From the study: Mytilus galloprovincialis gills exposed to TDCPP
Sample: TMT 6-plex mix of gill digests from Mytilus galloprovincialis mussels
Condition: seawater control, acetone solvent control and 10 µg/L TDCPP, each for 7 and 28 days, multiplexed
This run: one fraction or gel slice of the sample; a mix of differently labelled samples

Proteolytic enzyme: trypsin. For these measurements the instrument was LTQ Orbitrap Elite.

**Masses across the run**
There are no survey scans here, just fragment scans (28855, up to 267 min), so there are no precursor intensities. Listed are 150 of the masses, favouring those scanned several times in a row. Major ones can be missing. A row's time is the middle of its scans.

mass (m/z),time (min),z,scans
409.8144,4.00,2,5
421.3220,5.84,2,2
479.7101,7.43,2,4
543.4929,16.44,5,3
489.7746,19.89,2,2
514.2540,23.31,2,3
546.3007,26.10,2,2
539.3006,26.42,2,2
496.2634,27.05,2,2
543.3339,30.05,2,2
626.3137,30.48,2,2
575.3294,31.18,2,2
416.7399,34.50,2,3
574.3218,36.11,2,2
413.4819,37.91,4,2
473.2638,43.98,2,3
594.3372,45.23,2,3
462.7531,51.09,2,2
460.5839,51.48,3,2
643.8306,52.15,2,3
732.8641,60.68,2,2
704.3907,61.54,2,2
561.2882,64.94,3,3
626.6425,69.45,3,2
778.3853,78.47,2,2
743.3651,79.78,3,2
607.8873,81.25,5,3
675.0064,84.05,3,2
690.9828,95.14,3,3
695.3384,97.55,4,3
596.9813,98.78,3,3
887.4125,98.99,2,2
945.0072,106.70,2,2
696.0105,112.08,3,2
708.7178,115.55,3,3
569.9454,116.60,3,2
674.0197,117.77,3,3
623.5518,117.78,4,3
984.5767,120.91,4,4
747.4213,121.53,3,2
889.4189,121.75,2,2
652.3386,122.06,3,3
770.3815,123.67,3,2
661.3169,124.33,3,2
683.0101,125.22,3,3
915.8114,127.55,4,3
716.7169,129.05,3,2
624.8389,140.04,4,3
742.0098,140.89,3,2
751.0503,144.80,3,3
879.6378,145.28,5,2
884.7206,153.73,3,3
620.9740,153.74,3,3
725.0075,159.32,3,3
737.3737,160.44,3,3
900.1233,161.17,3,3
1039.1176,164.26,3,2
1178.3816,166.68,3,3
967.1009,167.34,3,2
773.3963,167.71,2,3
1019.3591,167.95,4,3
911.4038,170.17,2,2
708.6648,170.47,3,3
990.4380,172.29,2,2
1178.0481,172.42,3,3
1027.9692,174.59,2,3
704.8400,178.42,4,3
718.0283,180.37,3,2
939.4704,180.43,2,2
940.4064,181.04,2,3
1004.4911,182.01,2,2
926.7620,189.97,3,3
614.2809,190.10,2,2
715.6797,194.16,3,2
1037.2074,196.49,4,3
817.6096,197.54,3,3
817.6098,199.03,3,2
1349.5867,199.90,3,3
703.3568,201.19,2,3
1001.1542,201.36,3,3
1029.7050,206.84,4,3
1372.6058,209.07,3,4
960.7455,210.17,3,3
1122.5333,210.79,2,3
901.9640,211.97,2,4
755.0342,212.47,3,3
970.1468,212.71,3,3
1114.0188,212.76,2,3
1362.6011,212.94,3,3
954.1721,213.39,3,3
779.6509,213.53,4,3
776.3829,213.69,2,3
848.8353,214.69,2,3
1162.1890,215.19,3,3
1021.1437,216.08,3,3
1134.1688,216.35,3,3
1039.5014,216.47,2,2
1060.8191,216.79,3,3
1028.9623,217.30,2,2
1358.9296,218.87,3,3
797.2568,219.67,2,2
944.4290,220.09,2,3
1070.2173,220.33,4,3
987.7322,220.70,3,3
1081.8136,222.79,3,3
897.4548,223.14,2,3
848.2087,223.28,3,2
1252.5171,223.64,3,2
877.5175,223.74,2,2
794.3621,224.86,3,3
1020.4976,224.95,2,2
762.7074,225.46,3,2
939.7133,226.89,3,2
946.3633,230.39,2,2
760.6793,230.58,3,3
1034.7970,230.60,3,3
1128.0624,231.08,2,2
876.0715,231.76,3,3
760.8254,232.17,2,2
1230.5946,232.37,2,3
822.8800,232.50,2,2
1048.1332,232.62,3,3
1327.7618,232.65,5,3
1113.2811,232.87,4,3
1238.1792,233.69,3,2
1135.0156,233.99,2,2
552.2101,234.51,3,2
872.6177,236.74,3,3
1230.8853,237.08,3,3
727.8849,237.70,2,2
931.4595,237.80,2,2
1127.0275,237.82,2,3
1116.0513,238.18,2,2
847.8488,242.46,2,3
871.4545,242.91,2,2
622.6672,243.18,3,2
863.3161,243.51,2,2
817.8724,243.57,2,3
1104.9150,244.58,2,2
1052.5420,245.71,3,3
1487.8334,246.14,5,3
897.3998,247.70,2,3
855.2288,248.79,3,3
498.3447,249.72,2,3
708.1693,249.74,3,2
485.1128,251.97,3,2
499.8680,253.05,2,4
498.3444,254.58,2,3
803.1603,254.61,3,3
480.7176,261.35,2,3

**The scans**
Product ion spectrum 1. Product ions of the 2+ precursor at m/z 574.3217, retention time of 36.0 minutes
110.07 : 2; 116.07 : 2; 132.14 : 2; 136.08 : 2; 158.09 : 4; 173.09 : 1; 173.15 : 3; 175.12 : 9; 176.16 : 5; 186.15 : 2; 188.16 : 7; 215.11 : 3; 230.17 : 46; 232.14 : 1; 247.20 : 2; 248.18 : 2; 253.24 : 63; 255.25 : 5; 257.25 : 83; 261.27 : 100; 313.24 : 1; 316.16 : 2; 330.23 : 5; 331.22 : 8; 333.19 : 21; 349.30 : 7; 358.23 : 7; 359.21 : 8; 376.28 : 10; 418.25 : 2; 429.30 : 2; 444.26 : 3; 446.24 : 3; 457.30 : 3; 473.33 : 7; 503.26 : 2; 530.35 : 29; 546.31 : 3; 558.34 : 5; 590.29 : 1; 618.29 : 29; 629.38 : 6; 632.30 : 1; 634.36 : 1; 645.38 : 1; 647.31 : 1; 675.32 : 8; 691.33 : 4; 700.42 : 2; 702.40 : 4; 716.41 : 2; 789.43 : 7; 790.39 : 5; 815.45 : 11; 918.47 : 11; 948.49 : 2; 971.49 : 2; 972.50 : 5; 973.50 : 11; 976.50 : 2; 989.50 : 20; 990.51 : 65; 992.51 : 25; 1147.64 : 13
Top candidate: [TMT6plex]-QVTAADTGR
Probability: 90%
Source protein: Heparan sulfate proteoglycan 2 (Perlecan) (MGAL_10B066868, A0A8B6E7A6)
Annotation: 158.09 (y1-NH3), 175.12 (y1), 215.11 (y2-NH3), 230.17 (intact tag), 232.14 (y2), 316.16 (y3-NH3), 330.23 (a1), 333.19 (y3), 358.23 (b1), 429.30 (a2), 457.30 (b2), 530.35 (a3), 558.34 (b3), 590.29 (y6), 629.38 (b4), 691.33 (y7), 700.42 (b5), 815.45 (b6)

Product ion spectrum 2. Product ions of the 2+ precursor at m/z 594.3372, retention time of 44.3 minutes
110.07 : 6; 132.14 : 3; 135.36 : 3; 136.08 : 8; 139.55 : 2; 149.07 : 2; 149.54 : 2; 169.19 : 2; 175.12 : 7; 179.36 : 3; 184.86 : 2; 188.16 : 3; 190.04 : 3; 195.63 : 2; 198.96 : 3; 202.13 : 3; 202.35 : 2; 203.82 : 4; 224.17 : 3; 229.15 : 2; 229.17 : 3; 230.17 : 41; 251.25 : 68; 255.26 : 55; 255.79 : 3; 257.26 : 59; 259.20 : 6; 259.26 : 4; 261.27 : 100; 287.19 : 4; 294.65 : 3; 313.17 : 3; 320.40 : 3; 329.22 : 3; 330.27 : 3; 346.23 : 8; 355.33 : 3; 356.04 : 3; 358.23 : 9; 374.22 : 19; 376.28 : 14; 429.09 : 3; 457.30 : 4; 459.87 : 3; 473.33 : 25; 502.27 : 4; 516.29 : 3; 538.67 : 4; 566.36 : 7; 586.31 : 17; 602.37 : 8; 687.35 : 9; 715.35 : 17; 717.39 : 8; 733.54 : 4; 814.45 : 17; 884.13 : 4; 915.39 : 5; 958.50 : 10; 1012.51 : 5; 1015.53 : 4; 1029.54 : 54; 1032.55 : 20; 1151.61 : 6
Top candidate: [TMT6plex]-GSPDEPK[TMT6plex]
Probability: 99%
Source protein: Thioredoxin domain-containing protein (MGAL_10B078904, A0A8B6DZP1)
Annotation: 230.17 (intact tag), 259.20 (a1), 287.19 (b1), 346.23 (a2), 374.22 (b2), 376.28 (y1), 473.33 (y2), 586.31 (b4), 602.37 (y3), 687.35 (a5), 715.35 (b5), 717.39 (y4), 814.45 (y5)

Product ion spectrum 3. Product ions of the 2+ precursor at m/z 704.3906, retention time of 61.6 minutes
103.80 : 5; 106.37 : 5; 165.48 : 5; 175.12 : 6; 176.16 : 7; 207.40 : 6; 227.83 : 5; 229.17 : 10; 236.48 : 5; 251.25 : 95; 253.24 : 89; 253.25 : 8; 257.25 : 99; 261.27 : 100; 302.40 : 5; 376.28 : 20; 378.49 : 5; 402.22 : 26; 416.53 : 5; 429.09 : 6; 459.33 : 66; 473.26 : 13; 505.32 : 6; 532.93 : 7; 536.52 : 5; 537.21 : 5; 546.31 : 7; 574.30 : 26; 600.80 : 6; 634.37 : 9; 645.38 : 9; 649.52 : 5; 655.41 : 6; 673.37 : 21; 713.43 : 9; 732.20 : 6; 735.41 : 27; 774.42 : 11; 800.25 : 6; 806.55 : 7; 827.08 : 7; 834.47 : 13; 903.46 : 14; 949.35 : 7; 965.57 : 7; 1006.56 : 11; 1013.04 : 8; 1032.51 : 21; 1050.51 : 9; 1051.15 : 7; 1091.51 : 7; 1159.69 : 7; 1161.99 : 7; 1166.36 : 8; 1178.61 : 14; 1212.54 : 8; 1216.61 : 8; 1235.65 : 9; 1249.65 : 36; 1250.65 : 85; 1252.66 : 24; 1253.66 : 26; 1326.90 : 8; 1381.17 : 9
Top candidate: [TMT6plex]-GDATVTEEK[TMT6plex]
Probability: 99%
Source protein: UBX domain-containing protein 6 (MGAL_10B034910, A0A8B6DL26)
Annotation: 376.28 (y1), 402.22 (b2), 473.26 (b3), 505.32 (y2), 546.31 (a4), 574.30 (b4), 634.37 (y3), 645.38 (a5), 673.37 (b5), 735.41 (y4), 774.42 (b6), 834.47 (y5), 903.46 (b7), 1006.56 (y7), 1032.51 (b8)

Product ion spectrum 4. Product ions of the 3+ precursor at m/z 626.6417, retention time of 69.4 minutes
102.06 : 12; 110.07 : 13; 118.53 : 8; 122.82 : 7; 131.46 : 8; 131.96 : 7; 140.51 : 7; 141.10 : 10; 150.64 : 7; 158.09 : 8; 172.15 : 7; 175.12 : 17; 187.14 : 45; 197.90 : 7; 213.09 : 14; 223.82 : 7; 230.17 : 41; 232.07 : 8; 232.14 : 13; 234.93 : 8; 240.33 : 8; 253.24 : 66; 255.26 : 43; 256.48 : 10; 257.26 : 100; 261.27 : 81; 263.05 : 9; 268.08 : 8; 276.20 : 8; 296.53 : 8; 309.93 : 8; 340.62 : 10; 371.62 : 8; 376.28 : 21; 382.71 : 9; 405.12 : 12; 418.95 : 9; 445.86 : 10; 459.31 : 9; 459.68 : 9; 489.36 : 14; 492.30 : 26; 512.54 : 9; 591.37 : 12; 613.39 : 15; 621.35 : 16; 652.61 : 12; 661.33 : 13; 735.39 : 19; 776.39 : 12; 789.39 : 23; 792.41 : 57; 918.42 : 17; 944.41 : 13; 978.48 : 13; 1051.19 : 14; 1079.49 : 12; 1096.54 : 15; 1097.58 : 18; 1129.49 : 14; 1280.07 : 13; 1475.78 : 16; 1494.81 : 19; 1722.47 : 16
Top candidate: [TMT6plex]-VYENGPAEQTAQEGR
Probability: 99%
Source protein: RNA helicase (MGAL_10B055358, A0A8B6C6W9)
Annotation: 102.06 (E immonium), 158.09 (y1-NH3), 175.12 (y1), 230.17 (intact tag), 232.14 (y2), 492.30 (b2), 621.35 (b3), 661.33 (y6), 735.39 (b4), 789.39 (y7), 792.41 (b5), 918.42 (y8)

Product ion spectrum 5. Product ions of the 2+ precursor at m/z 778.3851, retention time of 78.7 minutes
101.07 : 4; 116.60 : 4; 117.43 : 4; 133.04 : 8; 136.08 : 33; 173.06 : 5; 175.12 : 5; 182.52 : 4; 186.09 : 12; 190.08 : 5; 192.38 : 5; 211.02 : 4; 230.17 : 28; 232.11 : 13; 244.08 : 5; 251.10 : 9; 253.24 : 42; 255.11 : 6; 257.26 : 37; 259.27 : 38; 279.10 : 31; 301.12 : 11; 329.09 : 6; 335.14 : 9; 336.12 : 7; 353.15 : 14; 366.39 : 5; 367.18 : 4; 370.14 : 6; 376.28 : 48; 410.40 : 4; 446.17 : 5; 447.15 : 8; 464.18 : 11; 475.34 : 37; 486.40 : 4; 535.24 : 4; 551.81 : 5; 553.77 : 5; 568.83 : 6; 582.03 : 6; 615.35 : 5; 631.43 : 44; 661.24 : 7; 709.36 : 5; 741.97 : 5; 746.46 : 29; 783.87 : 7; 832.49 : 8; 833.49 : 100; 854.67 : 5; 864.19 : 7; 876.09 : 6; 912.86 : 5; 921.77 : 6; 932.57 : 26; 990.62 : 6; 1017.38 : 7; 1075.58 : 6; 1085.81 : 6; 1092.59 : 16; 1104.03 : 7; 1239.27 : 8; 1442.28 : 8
Top candidate: YDGQC[Carbamidomethyl]VSDGVVK[TMT6plex]
Probability: 99%
Source protein: Uncharacterized protein (MGAL_10B061575, A0A8B6EA84)
Annotation: 101.07 (Q immonium), 133.04 (C(cam) immonium), 136.08 (Y immonium), 173.06 (int. DG), 186.09 (int. GQ), 230.17 (intact tag), 251.10 (a2), 279.10 (b2), 301.12 (int. DGQ), 336.12 (b3), 376.28 (y1), 446.17 (b4-H2O), 447.15 (b4-NH3), 464.18 (b4), 475.34 (y2), 631.43 (y4), 746.46 (y5), 833.49 (y6), 932.57 (y7), 1092.59 (y8)

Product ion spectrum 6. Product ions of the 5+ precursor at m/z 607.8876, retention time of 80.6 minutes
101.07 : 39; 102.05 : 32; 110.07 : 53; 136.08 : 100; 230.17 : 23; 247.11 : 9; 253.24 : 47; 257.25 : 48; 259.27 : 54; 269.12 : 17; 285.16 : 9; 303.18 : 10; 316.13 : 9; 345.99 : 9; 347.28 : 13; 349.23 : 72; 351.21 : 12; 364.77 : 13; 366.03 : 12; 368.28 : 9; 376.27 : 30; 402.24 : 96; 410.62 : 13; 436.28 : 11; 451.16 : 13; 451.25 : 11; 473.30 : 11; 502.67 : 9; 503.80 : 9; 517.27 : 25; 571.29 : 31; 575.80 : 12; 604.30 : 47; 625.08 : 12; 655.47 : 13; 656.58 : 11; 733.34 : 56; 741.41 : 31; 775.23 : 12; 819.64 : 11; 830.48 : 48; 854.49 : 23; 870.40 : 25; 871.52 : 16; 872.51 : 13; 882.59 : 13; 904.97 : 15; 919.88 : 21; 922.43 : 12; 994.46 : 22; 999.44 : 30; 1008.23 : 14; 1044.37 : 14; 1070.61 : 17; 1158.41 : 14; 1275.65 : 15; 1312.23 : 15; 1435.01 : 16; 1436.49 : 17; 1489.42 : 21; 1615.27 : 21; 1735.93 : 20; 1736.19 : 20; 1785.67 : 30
Top candidate: [TMT6plex]-SRLDGLQAQYDDEC[Carbamidomethyl]REHESDVQR
Probability: 99%
Source protein: Uncharacterized protein (MGAL_10B077567, A0A8B6HIV7)
Annotation: 101.07 (Q immonium), 102.05 (E immonium), 110.07 (H immonium), 136.08 (Y immonium), 230.17 (intact tag), 303.18 (y2), 351.21 (b4^2+), 402.24 (y3), 473.30 (b2), 517.27 (y4), 604.30 (y5), 733.34 (y6), 741.41 (b5-NH3), 854.49 (b6-NH3), 870.40 (y7), 871.52 (b6), 999.44 (y8), 1070.61 (b8)

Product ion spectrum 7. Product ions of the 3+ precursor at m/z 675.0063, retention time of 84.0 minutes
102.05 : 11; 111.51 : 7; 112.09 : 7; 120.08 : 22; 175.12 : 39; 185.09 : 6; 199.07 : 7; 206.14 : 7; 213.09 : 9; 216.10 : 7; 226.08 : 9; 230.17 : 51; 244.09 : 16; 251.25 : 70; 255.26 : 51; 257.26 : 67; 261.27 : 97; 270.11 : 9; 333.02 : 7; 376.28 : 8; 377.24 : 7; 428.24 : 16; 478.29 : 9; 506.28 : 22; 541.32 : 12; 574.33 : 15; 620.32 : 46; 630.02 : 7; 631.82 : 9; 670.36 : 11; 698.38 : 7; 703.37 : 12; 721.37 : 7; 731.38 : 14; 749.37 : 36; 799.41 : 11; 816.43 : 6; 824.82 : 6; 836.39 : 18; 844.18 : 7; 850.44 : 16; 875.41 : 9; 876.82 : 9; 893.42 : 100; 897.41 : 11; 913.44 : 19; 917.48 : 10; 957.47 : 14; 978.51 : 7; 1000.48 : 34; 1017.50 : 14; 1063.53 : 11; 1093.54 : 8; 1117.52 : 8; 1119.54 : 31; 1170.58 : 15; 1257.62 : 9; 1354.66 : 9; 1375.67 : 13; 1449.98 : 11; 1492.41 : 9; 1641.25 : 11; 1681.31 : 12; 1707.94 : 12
Top candidate: [TMT6plex]-FENESGLSNEEINRR
Probability: 99%
Source protein: BEACH-type PH domain-containing protein (MGAL_10B016791, A0A8B6HF22)
Annotation: 102.05 (E immonium), 112.09 (R-NH3 immonium), 120.08 (F immonium), 175.12 (y1), 230.17 (intact tag), 377.24 (b1), 428.24 (y3-NH3), 478.29 (a2), 506.28 (b2), 541.32 (y4-NH3), 620.32 (b3), 670.36 (y5-NH3), 721.37 (a4), 749.37 (b4), 799.41 (y6-NH3), 816.43 (y6), 836.39 (b5), 875.41 (b6-H2O), 893.42 (b6), 913.44 (y7-NH3), 1000.48 (y8-NH3), 1017.50 (y8), 1093.54 (b8), 1170.58 (y10-NH3), 1257.62 (y11-NH3)

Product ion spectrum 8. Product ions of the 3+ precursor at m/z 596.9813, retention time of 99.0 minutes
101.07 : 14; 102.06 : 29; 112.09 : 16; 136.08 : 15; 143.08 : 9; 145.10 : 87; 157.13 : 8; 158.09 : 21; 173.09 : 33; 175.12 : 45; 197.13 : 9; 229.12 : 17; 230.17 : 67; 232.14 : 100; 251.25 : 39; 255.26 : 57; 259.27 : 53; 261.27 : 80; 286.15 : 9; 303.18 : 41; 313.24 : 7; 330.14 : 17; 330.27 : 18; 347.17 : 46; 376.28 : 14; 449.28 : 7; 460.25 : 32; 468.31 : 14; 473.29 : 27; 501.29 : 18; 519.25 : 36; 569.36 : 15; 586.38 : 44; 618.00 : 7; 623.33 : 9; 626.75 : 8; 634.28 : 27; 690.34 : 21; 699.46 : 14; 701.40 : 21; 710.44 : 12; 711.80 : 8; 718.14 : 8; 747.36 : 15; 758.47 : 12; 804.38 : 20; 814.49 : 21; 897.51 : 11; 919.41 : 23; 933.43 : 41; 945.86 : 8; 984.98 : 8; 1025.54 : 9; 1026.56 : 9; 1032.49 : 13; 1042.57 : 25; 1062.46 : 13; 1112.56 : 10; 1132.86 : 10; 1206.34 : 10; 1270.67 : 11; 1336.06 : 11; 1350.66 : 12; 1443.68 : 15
Top candidate: [TMT6plex]-VRELEGELDSEQR
Probability: 99%
Source protein: Myosin heavy chain (MHC, Q9U0S7)
Annotation: 101.07 (Q immonium), 102.06 (E immonium), 112.09 (R-NH3 immonium), 158.09 (y1-NH3), 175.12 (y1), 230.17 (intact tag), 286.15 (y2-NH3), 303.18 (y2), 468.31 (b2-NH3), 519.25 (y4), 634.28 (y5), 710.44 (b4-NH3), 747.36 (y6), 933.43 (y8), 1025.54 (b7-NH3), 1042.57 (b7), 1062.46 (y9), 1270.67 (b9), 1443.68 (y12-NH3)

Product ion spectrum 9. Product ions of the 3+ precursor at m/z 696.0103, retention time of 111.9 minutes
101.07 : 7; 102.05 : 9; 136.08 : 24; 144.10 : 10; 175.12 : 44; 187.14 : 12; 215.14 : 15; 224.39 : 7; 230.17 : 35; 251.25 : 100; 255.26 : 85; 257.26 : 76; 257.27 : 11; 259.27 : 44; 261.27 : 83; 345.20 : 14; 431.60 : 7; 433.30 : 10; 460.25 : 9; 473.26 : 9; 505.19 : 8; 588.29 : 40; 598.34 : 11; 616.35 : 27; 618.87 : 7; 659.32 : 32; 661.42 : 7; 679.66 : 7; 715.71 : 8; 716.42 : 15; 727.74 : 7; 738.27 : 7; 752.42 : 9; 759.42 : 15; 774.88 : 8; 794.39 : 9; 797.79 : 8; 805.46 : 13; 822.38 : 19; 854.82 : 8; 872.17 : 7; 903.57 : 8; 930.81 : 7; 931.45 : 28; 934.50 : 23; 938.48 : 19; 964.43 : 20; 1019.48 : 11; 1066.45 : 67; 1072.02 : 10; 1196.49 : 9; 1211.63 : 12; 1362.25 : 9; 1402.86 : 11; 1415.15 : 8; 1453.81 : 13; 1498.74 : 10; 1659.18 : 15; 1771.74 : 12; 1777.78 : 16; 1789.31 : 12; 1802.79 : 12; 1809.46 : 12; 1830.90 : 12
Top candidate: [TMT6plex]-DQDAYEDMIDEK[TMT6plex]R
Probability: 99%
Source protein: Coiled-coil domain-containing protein 39 (MGAL_10B087466, A0A8B6DXB5)
Annotation: 101.07 (Q immonium), 102.05 (E immonium), 136.08 (Y immonium), 175.12 (y1), 230.17 (intact tag), 345.20 (b1), 473.26 (b2), 588.29 (b3), 659.32 (b4), 661.42 (y3), 759.42 (y4-NH3), 794.39 (a5), 822.38 (b5), 1066.45 (b7), 1498.74 (y10)

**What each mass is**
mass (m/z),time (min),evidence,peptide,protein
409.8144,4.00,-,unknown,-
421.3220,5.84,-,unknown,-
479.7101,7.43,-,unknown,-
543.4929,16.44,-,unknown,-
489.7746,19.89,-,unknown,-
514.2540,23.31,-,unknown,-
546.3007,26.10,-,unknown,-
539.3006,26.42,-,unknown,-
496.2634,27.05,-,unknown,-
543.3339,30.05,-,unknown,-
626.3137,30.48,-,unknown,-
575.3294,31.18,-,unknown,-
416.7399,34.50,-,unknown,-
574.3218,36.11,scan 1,[TMT6plex]-QVTAADTGR,Heparan sulfate proteoglycan 2 (Perlecan) (A0A8B6E7A6)
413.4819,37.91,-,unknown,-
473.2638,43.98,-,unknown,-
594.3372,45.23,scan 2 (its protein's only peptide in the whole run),[TMT6plex]-GSPDEPK[TMT6plex],Thioredoxin domain-containing protein (A0A8B6DZP1) (rests on one peptide)
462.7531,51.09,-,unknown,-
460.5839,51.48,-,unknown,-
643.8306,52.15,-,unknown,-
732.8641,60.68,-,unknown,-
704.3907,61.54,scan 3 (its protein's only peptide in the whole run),[TMT6plex]-GDATVTEEK[TMT6plex],UBX domain-containing protein 6 (A0A8B6DL26) (rests on one peptide)
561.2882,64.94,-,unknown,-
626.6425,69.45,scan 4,[TMT6plex]-VYENGPAEQTAQEGR,RNA helicase (A0A8B6C6W9)
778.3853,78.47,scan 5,YDGQC[Carbamidomethyl]VSDGVVK[TMT6plex],Uncharacterized protein (A0A8B6EA84)
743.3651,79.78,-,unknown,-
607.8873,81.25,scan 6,[TMT6plex]-SRLDGLQAQYDDEC[Carbamidomethyl]REHESDVQR,Uncharacterized protein (A0A8B6HIV7)
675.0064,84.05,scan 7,[TMT6plex]-FENESGLSNEEINRR,BEACH-type PH domain-containing protein (A0A8B6HF22)
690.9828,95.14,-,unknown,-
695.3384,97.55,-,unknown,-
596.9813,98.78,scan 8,[TMT6plex]-VRELEGELDSEQR,MHC
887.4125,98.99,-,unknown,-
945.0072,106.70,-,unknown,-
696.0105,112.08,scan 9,[TMT6plex]-DQDAYEDMIDEK[TMT6plex]R,Coiled-coil domain-containing protein 39 (A0A8B6DXB5)
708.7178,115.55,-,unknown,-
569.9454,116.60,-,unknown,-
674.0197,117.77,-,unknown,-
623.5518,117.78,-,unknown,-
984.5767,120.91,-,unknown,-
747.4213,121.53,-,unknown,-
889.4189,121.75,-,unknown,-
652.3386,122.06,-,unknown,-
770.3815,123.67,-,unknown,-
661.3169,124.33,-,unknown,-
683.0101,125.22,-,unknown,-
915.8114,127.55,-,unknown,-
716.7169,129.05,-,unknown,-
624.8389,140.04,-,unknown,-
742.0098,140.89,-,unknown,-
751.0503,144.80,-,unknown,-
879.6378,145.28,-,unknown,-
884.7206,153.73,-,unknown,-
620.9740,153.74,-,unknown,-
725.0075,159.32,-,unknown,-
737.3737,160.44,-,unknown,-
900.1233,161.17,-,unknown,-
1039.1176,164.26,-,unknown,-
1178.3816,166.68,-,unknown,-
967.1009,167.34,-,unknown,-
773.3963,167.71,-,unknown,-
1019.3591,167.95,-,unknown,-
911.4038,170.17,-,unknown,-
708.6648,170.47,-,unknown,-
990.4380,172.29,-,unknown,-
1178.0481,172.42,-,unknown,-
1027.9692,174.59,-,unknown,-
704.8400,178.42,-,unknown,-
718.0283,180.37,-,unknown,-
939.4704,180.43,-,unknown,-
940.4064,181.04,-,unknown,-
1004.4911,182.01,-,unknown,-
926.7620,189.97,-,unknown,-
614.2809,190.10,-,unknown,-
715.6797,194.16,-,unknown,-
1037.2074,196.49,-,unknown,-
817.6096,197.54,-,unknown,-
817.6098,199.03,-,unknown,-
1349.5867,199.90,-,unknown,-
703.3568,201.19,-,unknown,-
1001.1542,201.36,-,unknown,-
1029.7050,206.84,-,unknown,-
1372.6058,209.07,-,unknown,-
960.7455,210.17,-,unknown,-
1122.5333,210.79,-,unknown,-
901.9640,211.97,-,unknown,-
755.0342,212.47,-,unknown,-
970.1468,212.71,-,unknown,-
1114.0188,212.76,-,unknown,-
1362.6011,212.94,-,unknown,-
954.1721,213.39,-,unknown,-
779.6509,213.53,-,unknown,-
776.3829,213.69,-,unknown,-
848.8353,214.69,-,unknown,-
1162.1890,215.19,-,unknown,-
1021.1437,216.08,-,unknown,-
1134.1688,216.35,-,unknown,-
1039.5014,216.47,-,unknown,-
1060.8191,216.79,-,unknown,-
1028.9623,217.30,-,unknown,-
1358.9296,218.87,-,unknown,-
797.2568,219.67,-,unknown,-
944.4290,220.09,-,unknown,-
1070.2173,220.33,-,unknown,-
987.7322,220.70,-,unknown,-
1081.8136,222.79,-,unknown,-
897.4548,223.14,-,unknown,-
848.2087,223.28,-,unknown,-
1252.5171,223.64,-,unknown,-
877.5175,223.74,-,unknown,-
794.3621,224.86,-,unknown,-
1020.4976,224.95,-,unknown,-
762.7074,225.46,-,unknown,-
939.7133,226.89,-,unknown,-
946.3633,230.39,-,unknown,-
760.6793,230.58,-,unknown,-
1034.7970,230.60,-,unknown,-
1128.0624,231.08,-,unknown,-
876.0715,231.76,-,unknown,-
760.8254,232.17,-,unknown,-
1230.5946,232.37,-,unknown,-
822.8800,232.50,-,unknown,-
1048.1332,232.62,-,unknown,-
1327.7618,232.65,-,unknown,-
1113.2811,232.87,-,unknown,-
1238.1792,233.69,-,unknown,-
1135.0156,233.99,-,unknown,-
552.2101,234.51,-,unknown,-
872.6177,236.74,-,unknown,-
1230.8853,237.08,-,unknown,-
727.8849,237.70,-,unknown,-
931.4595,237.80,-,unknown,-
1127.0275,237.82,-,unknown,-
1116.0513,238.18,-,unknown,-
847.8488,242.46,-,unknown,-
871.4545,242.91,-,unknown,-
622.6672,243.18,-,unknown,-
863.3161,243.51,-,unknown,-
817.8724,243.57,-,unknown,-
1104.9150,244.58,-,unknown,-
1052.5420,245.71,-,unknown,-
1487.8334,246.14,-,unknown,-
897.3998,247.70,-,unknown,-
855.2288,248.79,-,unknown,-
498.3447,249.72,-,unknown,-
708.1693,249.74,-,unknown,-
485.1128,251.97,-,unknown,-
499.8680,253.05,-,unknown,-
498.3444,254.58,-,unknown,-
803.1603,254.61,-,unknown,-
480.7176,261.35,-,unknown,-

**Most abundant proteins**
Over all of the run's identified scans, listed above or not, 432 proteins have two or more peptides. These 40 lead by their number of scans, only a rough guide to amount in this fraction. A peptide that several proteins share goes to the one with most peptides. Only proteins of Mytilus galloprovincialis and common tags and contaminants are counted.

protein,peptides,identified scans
"Rootletin (MGAL_10B030738, A0A8B6DTX0)",37,46
"Uncharacterized protein (MGAL_10B077567, A0A8B6HIV7)",22,41
"Spectrin alpha (MGAL_10B045158, A0A8B6D980)",22,24
"Myosin heavy chain (MHC, Q9U0S7)",18,22
Paramyosin (O96064),17,22
"Myosin heavy chain (MGAL_10B062845, A0A8B6EPW8)",15,18
"Major vault protein (MGAL_10B062589, A0A8B6C847)",15,18
"Collagen, type VI, alpha (MGAL_10B022863, A0A8B6H779)",16,16
"Actin (MGAL_10B092169A, A0A8B6GYR0)",7,16
"Dynein heavy chain, axonemal (MGAL_10B063050, A0A8B6DPS1)",14,15
Tropomyosin (P91958),11,15
"Heparan sulfate proteoglycan 2 (Perlecan) (MGAL_10B082162, A0A8B6H9R0)",11,13
"Sulfhydryl light chain (MGAL_10B062531, A0A8B6FVU8)",11,13
"SCO-spondin (MGAL_10B040589, A0A8B6DPQ0)",12,12
"Meiosis-specific nuclear structural protein 1 (MGAL_10B002829, A0A8B6FQY4)",11,12
"Na(+)/H(+) exchange regulatory cofactor NHE-RF1 (MGAL_10B090183, A0A8B6EU84)",7,11
"Golgin subfamily B member 1 (MGAL_10B045670, A0A8B6HT29)",10,10
"Heat shock protein 90 (hsp90-2, C0Z203)",8,10
"Uncharacterized protein (MGAL_10B054671, A0A8B6E647)",9,9
"Heat shock protein 90kDa beta (MGAL_10B072105, A0A8B6BR27)",9,9
"Collagen, type II, alpha (MGAL_10B034337, A0A8B6FD83)",8,9
"Heterogeneous nuclear ribonucleoprotein K (MGAL_10B008791, A0A8B6C7D8)",6,9
"EF-hand domain-containing protein (MGAL_10B074860, A0A8B6GHU1)",5,9
"Tubulin beta chain (MGAL_10B061204, A0A8B6FTF9)",5,9
"Golgi apparatus protein 1 (MGAL_10B091160, A0A8B6HJY5)",8,8
"Spectrin beta chain (MGAL_10B079156, A0A8B6DFY0)",8,8
"Actinin alpha (MGAL_10B074205, A0A8B6H3U1)",7,8
"Radixin (MGAL_10B004859, A0A8B6D723)",7,8
"Tektin (MGAL_10B039022, A0A8B6CY60)",7,8
"Protein disulfide-isomerase (MGAL_10B011470, A0A8B6EJ02)",5,8
"Uncharacterized protein (MGAL_10B083169, A0A8B6CU91)",5,8
"Rootletin (MGAL_10B045041, A0A8B6DSH5)",5,8
"Tubulin alpha chain (MGAL_10B003789, A0A8B6G8A7)",4,8
"Coiled-coil domain-containing protein 39 (MGAL_10B087466, A0A8B6DXB5)",7,7
"ATP synthase subunit alpha (MGAL_10B056553, A0A8B6CRC1)",7,7
"Tektin (MGAL_10B037938, A0A8B6HQ37)",6,7
"Tektin (MGAL_10B025588, A0A8B6GPN2)",6,7
"Erythrocyte membrane protein band 4.1 (MGAL_10B088101, A0A8B6FT17)",5,7
"Collagen, type I, alpha (MGAL_10B045976, A0A8B6F890)",5,7
"Spectrin beta (MGAL_10B018928, A0A8B6F9T9)",6,6